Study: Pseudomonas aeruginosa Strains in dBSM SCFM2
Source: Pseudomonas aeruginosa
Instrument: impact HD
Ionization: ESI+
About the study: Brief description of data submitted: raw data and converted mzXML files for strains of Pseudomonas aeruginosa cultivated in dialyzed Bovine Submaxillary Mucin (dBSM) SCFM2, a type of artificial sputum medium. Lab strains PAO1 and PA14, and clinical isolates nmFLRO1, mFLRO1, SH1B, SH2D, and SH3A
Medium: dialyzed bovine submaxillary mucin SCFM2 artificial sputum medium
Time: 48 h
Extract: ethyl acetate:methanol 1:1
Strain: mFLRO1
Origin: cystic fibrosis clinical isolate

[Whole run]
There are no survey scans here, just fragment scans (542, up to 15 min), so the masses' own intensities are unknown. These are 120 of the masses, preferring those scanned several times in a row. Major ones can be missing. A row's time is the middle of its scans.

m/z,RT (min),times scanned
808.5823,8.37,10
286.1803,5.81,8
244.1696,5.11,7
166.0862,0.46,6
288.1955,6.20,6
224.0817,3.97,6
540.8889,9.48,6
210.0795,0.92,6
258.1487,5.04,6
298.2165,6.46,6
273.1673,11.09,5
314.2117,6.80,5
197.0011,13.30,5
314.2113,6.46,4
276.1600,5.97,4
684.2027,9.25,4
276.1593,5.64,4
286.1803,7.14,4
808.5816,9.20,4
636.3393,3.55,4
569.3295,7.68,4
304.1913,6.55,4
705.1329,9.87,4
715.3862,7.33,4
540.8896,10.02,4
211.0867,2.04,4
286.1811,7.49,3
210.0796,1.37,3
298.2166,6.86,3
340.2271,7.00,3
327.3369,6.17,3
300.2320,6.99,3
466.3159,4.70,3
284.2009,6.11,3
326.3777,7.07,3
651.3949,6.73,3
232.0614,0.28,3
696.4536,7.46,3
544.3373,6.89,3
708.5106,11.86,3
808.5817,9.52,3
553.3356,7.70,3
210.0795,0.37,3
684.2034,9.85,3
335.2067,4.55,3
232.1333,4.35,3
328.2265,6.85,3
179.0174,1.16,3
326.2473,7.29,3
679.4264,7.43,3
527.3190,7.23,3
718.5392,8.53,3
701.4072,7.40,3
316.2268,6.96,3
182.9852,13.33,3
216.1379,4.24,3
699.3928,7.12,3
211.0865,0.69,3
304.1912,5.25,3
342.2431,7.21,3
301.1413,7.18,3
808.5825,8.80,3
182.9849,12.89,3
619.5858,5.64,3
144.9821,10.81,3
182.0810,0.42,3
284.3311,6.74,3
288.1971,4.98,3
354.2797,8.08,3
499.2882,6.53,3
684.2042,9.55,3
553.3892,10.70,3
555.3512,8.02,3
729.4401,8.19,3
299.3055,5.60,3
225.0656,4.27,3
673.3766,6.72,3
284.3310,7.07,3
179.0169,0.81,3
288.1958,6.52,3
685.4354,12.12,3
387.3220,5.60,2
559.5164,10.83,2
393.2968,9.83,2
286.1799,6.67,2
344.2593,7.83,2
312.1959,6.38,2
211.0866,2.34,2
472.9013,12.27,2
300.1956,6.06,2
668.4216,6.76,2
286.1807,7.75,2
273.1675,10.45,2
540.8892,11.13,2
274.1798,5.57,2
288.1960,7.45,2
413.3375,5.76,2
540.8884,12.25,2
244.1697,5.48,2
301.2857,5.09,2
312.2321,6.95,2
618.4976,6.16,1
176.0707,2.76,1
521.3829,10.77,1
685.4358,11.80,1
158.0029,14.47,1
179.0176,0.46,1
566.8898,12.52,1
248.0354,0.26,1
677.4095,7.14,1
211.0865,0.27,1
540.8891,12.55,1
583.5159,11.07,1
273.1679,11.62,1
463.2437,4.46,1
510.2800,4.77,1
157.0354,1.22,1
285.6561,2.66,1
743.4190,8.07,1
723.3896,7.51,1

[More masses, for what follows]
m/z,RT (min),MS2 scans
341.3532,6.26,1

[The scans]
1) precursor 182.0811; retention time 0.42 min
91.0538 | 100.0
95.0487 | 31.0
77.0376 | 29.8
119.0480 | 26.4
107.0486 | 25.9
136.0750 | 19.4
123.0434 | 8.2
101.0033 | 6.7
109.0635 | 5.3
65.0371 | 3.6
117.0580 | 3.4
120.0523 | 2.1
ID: Putatively Tyrosine (C9H11NO3, [M+H]+): NC(Cc1ccc(O)cc1)C(=O)O A positional isomer or stereoisomer could give the same spectrum.
Assigned peaks: 77.0376: C6H5+ phenyl; 91.0538: C7H7+ benzyl/tropylium; 95.0487: C6H7O+ (piece *c1ccc(O)cc1); 107.0486: C7H7O+ hydroxybenzyl; 119.0480: C8H7O+ (loss of CH5NO2); 123.0434: C7H7O2+ (loss of C2H5NO); 136.0750: C8H10NO+ tyrosine immonium

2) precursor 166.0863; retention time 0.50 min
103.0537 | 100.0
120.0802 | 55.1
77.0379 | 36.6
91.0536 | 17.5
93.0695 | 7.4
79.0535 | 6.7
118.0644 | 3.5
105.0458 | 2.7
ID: Neutral formula C9H11NO2 ([M+H]+); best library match Phenylalanine, SMILES NC(Cc1ccccc1)C(=O)O.
Assigned peaks: 77.0379: C6H5+ phenyl; 79.0535: C6H7+ (piece *c1ccccc1); 91.0536: C7H7+ benzyl/tropylium; 93.0695: C7H9+ (piece *Cc1ccccc1); 103.0537: C8H7+ (loss of CH5NO2); 118.0644: C8H8N+ (loss of CH4O2); 120.0802: C8H10N+ phenylalanine immonium

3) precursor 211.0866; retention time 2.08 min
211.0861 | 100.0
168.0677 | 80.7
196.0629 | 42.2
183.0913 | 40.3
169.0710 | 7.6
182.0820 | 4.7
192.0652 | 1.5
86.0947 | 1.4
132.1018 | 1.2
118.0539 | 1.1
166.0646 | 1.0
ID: Putatively Pyocyanin (C13H10N2O, [M+H]+): Cn1c2cccc(=O)c-2nc2ccccc21.
Assigned peaks: 168.0677: C11H8N2+•; 183.0913: C12H11N2+ (loss of CO); 196.0629: C12H8N2O+•; 211.0861: precursor

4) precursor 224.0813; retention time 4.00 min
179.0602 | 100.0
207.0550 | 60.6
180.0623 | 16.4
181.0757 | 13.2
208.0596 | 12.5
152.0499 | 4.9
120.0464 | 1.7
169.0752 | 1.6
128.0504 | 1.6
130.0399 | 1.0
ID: [M+H]+ of C13H9N3O: phenazine-1-carboxamide, NC(=O)c1cccc2nc3ccccc3nc12. Class: Diazanaphthalenes.
Chance of each structure for C13H9N3O [M+H]+: 94% phenazine-1-carboxamide, NC(=O)c1cccc2nc3ccccc3nc12; 6% other
Assigned peaks: 152.0499: C11H6N+ (loss of C2H4N2O); 179.0602: C12H7N2+ (loss of CH3NO); 181.0757: C12H9N2+ (loss of HNCO); 207.0550: C13H7N2O+ (loss of NH3)

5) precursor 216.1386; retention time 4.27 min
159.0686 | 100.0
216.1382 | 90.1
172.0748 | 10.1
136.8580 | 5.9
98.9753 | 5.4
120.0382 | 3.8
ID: Tentatively Pseudane V, CCCCCc1cc(=O)c2ccccc2[nH]1 (C14H17NO, [M+H]+).

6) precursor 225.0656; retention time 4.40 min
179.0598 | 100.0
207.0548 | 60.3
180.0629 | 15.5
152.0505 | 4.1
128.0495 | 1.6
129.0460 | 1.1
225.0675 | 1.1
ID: phenazine-1-carboxylic acid, C13H8N2O2, [M+H]+, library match (level 2). SMILES c1ccc(C(=O)O)c2nc3ccccc3nc12.
Assigned peaks: 128.0495: C9H6N+ (loss of C4H3NO2); 179.0598: C12H7N2+ (loss of CH2O2); 207.0548: C13H7N2O+ (loss of H2O); 225.0675: precursor

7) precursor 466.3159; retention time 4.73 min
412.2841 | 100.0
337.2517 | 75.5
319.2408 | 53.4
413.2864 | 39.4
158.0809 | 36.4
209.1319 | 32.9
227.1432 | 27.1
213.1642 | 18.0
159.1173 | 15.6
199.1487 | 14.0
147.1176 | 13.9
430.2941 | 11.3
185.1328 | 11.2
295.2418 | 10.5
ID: [M+H]+, C26H43NO6, CC(CCC(=O)NCC(=O)O)C1CCC2C3C(O)CC4CC(O)CCC4(C)C3CC(O)C12C, glycocholic acid [level 2].
Assigned peaks: 147.1176: C11H15+; 158.0809: C7H12NO3+ (piece *C(C)CCC(=O)NCC(=O)O); 159.1173: C12H15+; 185.1328: C14H17+; 199.1487: C15H19+; 209.1319: C16H17+; 213.1642: C16H21+; 227.1432: C16H19O+; 319.2408: C24H31+; 337.2517: C24H33O+; 412.2841: C26H38NO3+ (loss of 3 H2O); 430.2941: C26H40NO4+ (loss of 2 H2O)

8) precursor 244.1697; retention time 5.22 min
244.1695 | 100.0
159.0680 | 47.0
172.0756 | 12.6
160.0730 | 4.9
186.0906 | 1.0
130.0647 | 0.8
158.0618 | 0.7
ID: Neutral formula C16H21NO ([M+H]+); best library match HHQ, SMILES CCCCCCCc1cc(=O)c2ccccc2[nH]1. Isomers are not excluded.
Assigned peaks: 130.0647: C9H8N+ (loss of C7H14O); 159.0680: C10H9NO+•; 172.0756: C11H10NO+ (piece *CCc1cc(=O)c2ccccc2[nH]1); 186.0906: C12H12NO+ (piece *CCCc1cc(=O)c2ccccc2[nH]1); 244.1695: precursor

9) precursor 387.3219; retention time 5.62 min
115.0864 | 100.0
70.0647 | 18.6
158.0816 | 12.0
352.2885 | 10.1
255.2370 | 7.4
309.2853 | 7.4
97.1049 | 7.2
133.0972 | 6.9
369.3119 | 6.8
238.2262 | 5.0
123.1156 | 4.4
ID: [M+H]+ of C21H42N2O4; a weak lead is 3-hydroxyhexadecanoyl ornithine, CCCCCCCCCCCCCC(O)CC(=O)NC(CCCN)C(=O)O or something close to it.
Chance of each structure for C21H42N2O4 [M+H]+: 21% 3-hydroxyhexadecanoyl ornithine, CCCCCCCCCCCCCC(O)CC(=O)NC(CCCN)C(=O)O; 79% other
Assigned peaks: 70.0647: C4H8N+; 115.0864: C5H11N2O+; 133.0972: C5H13N2O2+; 158.0816: C7H12NO3+; 369.3119: C21H41N2O3+ (loss of H2O)

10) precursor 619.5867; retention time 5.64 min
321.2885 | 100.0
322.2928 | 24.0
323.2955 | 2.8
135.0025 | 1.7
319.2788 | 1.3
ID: Tentatively the lipid FA 14:0 amide of putrescine (C18H38N2O, [2M+Na]+). This ion alone may not settle the call.
Assigned peaks: 321.2885: C20H37N2O+

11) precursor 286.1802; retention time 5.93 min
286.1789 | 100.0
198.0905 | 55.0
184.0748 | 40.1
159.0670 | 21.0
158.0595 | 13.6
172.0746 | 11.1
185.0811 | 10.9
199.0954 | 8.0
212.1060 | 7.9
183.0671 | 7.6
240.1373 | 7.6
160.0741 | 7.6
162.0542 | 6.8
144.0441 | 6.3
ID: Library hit: CCCCCC=CCc1c(C)c(O)c2ccccc2[n+]1[O-]; C18H23NO2; [M+H]+.
Assigned peaks: 144.0441: C9H6NO+ (loss of C9H18O); 158.0595: C10H8NO+ (loss of C8H16O); 159.0670: C10H9NO+•; 162.0542: C9H8NO2+ (loss of C9H16); 172.0746: C11H10NO+ (loss of C7H14O); 183.0671: C12H9NO+•; 184.0748: C12H10NO+ (loss of C6H14O); 198.0905: C13H12NO+ (loss of C5H12O); 212.1060: C14H14NO+ (loss of C4H10O); 240.1373: C16H18NO+ (loss of C2H6O); 286.1789: precursor

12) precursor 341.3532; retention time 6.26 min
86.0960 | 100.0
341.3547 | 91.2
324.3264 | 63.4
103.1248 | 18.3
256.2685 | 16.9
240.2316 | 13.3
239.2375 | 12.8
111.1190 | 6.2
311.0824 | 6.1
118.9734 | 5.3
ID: Level 2: C21H44N2O | [M+H]+ | CCCCCCCCCCCCCCCC(=O)NCCCCCN The spectrum does not place double bonds or branches.
Assigned peaks: 86.0960: C5H12N+; 239.2375: C16H31O+ (loss of C5H14N2); 324.3264: C21H42NO+ (loss of NH3); 341.3547: precursor

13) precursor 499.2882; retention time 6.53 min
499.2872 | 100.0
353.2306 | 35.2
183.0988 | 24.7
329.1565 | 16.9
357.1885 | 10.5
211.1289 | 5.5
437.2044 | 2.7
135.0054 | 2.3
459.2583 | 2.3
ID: [M+Na]+ of C24H44O9; a weak lead is CCCCCCCC(CC(=O)O)OC(=O)CC(CCCCC)OC1OC(C)C(O)C(O)C1O or something close to it.
Chance of each structure for C24H44O9 [M+Na]+: 14% CCCCCCCC(CC(=O)O)OC(=O)CC(CCCCC)OC1OC(C)C(O)C(O)C1O; 5% CCCCCCCC(CC(=O)OC(CCCCC)CC(=O)O)OC1OC(C)C(O)C(O)C1O (in silico); 81% other
Assigned peaks: 135.0054: C5H4NaO3+; 183.0988: C8H16NaO3+; 329.1565: C14H26NaO7+ (loss of C10H18O2); 357.1885: C16H30NaO7+ (loss of C8H14O2); 499.2872: precursor

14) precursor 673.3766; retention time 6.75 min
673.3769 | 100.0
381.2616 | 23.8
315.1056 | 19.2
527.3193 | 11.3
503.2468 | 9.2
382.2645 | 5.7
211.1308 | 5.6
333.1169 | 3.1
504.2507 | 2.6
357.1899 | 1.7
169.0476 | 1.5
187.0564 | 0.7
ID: [M+Na]+ of C32H58O13; a weak lead is Rha-Rha-C10-C10, CCCCCCCC(CC(=O)O)OC(=O)CC(CCCCCCC)OC1OC(C)C(O)C(O)C1OC1OC(C)C(O)C(O)C1O or something close to it.
Assigned peaks: 169.0476: C6H10NaO4+; 211.1308: C10H20NaO3+; 315.1056: C12H20NaO8+; 333.1169: C14H21O9+; 357.1899: C18H29O7+; 527.3193: C26H48NaO9+ (loss of C6H10O4); 673.3769: precursor

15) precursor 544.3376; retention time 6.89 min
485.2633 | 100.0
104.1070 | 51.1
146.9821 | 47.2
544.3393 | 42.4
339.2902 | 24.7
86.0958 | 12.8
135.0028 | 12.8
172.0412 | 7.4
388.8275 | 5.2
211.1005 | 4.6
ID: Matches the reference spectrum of LPC 18:1: C26H52NO7P, ion [M+Na]+.
Assigned peaks: 86.0958: C5H12N+; 104.1070: C5H14NO+; 146.9821: C2H5NaO4P+; 485.2633: C23H43NaO7P+ (loss of C3H9N); 544.3393: precursor

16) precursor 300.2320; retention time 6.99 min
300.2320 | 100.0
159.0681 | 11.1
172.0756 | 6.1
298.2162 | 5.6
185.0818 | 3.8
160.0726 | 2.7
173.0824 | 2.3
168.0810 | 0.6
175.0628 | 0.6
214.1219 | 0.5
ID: [M+H]+ of C20H29NO; a weak lead is 2-Undecyl-4(1H)-quinolinone, CCCCCCCCCCCc1cc(=O)c2ccccc2[nH]1 or something close to it.
Assigned peaks: 159.0681: C10H9NO+•; 172.0756: C11H10NO+ (loss of C9H20); 173.0824: C11H11NO+•; 214.1219: C14H16NO+ (loss of C6H14); 300.2320: precursor

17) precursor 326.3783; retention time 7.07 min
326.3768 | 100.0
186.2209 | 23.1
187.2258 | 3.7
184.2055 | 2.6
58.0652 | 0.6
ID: Didecyl-dimethylammonium, CCCCCCCCCC[N+](C)(C)CCCCCCCCCC or a close isomer (C22H48N, [M]+).
Assigned peaks: 184.2055: C12H26N+ (loss of C10H22); 186.2209: C12H28N+ (loss of C10H20); 326.3768: precursor

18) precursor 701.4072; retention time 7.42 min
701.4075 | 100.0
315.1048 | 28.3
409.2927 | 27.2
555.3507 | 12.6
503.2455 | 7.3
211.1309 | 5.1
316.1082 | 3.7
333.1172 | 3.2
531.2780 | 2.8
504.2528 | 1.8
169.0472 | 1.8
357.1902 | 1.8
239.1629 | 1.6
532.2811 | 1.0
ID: [M+Na]+ of C34H62O13; a weak lead is CCCCCCCCCC(CC(=O)O)OC(=O)CC(CCCCCCC)OC1OC(C)C(O)C(O)C1OC1OC(C)C(O)C(O)C1O or something close to it.
Chance of each structure for C34H62O13 [M+Na]+: 38% CCCCCCCCCC(CC(=O)O)OC(=O)CC(CCCCCCC)OC1OC(C)C(O)C(O)C1OC1OC(C)C(O)C(O)C1O; 62% other
Assigned peaks: 169.0472: C6H10NaO4+; 211.1309: C10H20NaO3+; 239.1629: C14H23O3+; 315.1048: C12H20NaO8+; 333.1172: C14H21O9+; 357.1902: C18H29O7+; 503.2455: C22H40NaO11+ (loss of C12H22O2); 701.4075: precursor

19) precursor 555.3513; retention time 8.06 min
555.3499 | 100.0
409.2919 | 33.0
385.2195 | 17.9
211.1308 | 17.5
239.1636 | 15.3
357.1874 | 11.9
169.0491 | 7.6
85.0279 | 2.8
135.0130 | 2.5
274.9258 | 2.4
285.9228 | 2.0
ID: [M+Na]+ of C28H52O9; a weak lead is CCCCCCCCCC(CC(=O)O)OC(=O)CC(CCCCCCC)OC1OC(C)C(O)C(O)C1O or something close to it.
Chance of each structure for C28H52O9 [M+Na]+: 40% CCCCCCCCCC(CC(=O)O)OC(=O)CC(CCCCCCC)OC1OC(C)C(O)C(O)C1O; 15% CCCCCCCCCC(CC(=O)OC(CCCCCCC)CC(=O)O)OC1OC(C)C(O)C(O)C1O; 45% other
Assigned peaks: 85.0279: C4H5O2+; 169.0491: C8H9O4+; 211.1308: C10H20NaO3+; 239.1636: C14H23O3+; 357.1874: C16H30NaO7+ (loss of C12H22O2); 385.2195: C18H34NaO7+ (loss of C10H18O2); 409.2919: C22H42NaO5+ (loss of C6H10O4); 555.3499: precursor

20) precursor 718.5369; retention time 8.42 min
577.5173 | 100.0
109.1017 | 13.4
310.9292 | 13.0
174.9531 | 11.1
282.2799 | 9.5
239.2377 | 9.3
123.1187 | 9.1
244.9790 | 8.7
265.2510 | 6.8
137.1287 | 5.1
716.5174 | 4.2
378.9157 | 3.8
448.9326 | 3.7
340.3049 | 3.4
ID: PE 34:1, C39H76NO8P, [M+H]+; phosphatidylethanolamine by its class-specific fragments.
Assigned peaks: 109.1017: C8H13+; 577.5173: C37H69O4+ (loss of C2H8NO4P)

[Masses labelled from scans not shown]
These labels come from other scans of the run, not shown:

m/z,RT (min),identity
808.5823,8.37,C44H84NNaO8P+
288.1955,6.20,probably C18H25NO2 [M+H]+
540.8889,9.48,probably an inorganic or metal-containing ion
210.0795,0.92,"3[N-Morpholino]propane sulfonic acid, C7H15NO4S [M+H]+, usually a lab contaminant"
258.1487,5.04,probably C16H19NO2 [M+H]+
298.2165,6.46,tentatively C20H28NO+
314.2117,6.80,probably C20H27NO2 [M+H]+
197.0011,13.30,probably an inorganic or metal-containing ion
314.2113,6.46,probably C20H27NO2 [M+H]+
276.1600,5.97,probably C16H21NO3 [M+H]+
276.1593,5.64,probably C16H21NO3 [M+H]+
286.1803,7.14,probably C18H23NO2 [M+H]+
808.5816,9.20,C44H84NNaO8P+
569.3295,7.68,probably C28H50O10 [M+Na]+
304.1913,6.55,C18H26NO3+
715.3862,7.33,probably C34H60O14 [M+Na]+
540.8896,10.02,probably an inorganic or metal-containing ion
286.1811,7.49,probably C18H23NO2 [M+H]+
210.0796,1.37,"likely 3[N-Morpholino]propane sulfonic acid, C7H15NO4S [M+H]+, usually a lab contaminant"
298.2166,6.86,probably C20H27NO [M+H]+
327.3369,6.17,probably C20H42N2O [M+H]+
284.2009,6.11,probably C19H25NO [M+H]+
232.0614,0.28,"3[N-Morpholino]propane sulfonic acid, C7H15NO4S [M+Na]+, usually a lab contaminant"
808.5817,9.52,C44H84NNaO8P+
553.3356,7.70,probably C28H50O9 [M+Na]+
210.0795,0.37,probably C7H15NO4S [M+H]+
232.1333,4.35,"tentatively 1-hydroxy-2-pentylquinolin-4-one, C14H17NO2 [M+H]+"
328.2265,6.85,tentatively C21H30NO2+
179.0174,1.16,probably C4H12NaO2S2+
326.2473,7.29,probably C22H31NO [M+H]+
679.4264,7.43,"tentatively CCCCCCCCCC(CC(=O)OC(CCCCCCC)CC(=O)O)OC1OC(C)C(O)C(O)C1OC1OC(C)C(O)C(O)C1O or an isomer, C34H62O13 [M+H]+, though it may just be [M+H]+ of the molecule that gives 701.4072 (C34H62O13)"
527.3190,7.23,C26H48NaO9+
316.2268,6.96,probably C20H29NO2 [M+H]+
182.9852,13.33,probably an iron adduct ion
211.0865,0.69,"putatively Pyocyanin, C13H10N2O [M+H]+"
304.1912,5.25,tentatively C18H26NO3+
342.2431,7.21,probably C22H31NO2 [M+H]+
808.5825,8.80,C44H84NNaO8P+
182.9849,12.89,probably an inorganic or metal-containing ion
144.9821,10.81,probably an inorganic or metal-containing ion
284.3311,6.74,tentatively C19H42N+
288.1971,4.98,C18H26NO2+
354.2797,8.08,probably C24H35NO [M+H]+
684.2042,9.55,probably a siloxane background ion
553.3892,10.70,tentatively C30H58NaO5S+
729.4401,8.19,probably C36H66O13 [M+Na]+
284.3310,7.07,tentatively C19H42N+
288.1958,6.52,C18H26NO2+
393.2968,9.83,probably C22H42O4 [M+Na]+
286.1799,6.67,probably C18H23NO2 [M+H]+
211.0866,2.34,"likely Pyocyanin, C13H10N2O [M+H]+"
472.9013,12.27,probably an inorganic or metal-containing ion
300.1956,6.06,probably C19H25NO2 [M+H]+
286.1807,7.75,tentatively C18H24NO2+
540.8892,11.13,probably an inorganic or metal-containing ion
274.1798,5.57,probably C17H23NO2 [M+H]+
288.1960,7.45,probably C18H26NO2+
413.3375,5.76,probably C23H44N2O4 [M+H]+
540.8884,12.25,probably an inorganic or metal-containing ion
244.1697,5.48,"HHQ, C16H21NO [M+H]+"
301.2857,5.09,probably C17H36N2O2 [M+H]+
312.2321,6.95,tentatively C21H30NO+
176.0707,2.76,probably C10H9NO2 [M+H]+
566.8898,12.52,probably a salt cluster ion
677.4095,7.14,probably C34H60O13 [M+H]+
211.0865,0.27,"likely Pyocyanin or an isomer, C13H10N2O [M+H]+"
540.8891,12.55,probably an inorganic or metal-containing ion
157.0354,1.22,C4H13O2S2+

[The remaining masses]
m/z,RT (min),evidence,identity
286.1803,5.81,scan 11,"putatively CCCCCC=CCc1c(C)c(O)c2ccccc2[n+]1[O-], C18H23NO2 [M+H]+"
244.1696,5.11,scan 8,"putatively HHQ, C16H21NO [M+H]+"
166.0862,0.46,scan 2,"putatively Phenylalanine, C9H11NO2 [M+H]+"
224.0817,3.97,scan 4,"phenazine-1-carboxamide, C13H9N3O [M+H]+"
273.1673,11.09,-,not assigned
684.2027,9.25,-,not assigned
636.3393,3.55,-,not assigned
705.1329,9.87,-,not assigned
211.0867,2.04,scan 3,"putatively Pyocyanin, C13H10N2O [M+H]+"
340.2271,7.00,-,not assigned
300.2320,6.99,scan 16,"tentatively 2-Undecyl-4(1H)-quinolinone or an isomer, C20H29NO [M+H]+"
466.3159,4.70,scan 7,"putatively glycocholic acid, C26H43NO6 [M+H]+"
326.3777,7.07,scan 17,"Didecyl-dimethylammonium or an isomer, C22H48N [M]+, usually a lab contaminant"
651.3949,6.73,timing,probably [M+H]+ of the molecule that gives 673.3766 (tentatively Rha-Rha-C10-C10 or an isomer)
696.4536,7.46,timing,probably [M+NH4]+ of the molecule that gives 701.4072 (C34H62O13)
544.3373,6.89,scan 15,"putatively LPC 18:1, C26H52NO7P [M+Na]+"
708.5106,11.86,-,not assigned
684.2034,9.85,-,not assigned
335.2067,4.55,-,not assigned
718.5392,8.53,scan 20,"PE 34:1, C39H76NO8P [M+H]+"
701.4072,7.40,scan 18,"tentatively CCCCCCCCCC(CC(=O)O)OC(=O)CC(CCCCCCC)OC1OC(C)C(O)C(O)C1OC1OC(C)C(O)C(O)C1O or an isomer, C34H62O13 [M+Na]+"
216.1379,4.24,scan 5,"tentatively Pseudane V, C14H17NO [M+H]+"
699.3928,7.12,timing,probably [M+Na]+ of the molecule that gives 677.4095 (C34H60O13)
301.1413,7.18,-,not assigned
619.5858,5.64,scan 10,"tentatively FA 14:0 amide of putrescine, C18H38N2O [2M+Na]+"
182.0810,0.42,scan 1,"putatively Tyrosine, C9H11NO3 [M+H]+"
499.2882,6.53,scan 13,"tentatively CCCCCCCC(CC(=O)O)OC(=O)CC(CCCCC)OC1OC(C)C(O)C(O)C1O or an isomer, C24H44O9 [M+Na]+"
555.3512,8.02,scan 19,"tentatively CCCCCCCCCC(CC(=O)O)OC(=O)CC(CCCCCCC)OC1OC(C)C(O)C(O)C1O or an isomer, C28H52O9 [M+Na]+"
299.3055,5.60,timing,probably [M+H]+ of the molecule that gives 619.5858 (tentatively FA 14:0 amide of putrescine)
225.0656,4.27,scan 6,"putatively phenazine-1-carboxylic acid, C13H8N2O2 [M+H]+"
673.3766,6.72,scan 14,"tentatively Rha-Rha-C10-C10 or an isomer, C32H58O13 [M+Na]+"
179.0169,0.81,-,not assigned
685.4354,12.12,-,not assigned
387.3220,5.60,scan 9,"tentatively 3-hydroxyhexadecanoyl ornithine or an isomer, C21H42N2O4 [M+H]+"
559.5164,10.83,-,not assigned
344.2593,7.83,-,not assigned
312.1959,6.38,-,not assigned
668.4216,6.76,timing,probably [M+NH4]+ of the molecule that gives 673.3766 (tentatively Rha-Rha-C10-C10 or an isomer)
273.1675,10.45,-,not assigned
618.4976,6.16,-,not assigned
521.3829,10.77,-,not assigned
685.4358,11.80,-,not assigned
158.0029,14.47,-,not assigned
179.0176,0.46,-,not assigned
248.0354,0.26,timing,"probably [M+K]+ of the molecule that gives 232.0614 (3[N-Morpholino]propane sulfonic acid), usually a lab contaminant"
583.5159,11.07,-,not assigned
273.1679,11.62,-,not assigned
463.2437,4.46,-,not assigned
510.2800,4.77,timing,probably [M+2Na-H]+ of the molecule that gives 466.3159 (putatively glycocholic acid)
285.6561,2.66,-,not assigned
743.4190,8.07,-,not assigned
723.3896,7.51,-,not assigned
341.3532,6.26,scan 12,"putatively CCCCCCCCCCCCCCCC(=O)NCCCCCN or an isomer, C21H44N2O [M+H]+"

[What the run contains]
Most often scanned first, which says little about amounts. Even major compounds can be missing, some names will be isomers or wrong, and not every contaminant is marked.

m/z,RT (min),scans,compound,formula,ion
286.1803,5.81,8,putatively CCCCCC=CCc1c(C)c(O)c2ccccc2[n+]1[O-],C18H23NO2,[M+H]+
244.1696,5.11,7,putatively HHQ,C16H21NO,[M+H]+
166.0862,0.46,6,putatively Phenylalanine,C9H11NO2,[M+H]+
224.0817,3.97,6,phenazine-1-carboxamide,C13H9N3O,[M+H]+
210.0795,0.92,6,"3[N-Morpholino]propane sulfonic acid, usually a lab contaminant",C7H15NO4S,[M+H]+
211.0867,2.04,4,putatively Pyocyanin,C13H10N2O,[M+H]+
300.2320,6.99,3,tentatively 2-Undecyl-4(1H)-quinolinone or an isomer,C20H29NO,[M+H]+
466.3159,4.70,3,putatively glycocholic acid,C26H43NO6,[M+H]+
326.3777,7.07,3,"Didecyl-dimethylammonium or an isomer, usually a lab contaminant",C22H48N,[M]+
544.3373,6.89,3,putatively LPC 18:1,C26H52NO7P,[M+Na]+
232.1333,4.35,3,tentatively 1-hydroxy-2-pentylquinolin-4-one,C14H17NO2,[M+H]+
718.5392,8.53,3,PE 34:1,C39H76NO8P,[M+H]+
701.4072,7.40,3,tentatively CCCCCCCCCC(CC(=O)O)OC(=O)CC(CCCCCCC)OC1OC(C)C(O)C(O)C1OC1OC(C)C(O)C(O)C1O or an isomer,C34H62O13,[M+Na]+
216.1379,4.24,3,tentatively Pseudane V,C14H17NO,[M+H]+
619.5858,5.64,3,tentatively FA 14:0 amide of putrescine,C18H38N2O,[2M+Na]+
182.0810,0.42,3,putatively Tyrosine,C9H11NO3,[M+H]+
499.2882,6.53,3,tentatively CCCCCCCC(CC(=O)O)OC(=O)CC(CCCCC)OC1OC(C)C(O)C(O)C1O or an isomer,C24H44O9,[M+Na]+
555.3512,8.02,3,tentatively CCCCCCCCCC(CC(=O)O)OC(=O)CC(CCCCCCC)OC1OC(C)C(O)C(O)C1O or an isomer,C28H52O9,[M+Na]+
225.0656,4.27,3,putatively phenazine-1-carboxylic acid,C13H8N2O2,[M+H]+
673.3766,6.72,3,tentatively Rha-Rha-C10-C10 or an isomer,C32H58O13,[M+Na]+
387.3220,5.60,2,tentatively 3-hydroxyhexadecanoyl ornithine or an isomer,C21H42N2O4,[M+H]+
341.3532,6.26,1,putatively CCCCCCCCCCCCCCCC(=O)NCCCCCN or an isomer,C21H44N2O,[M+H]+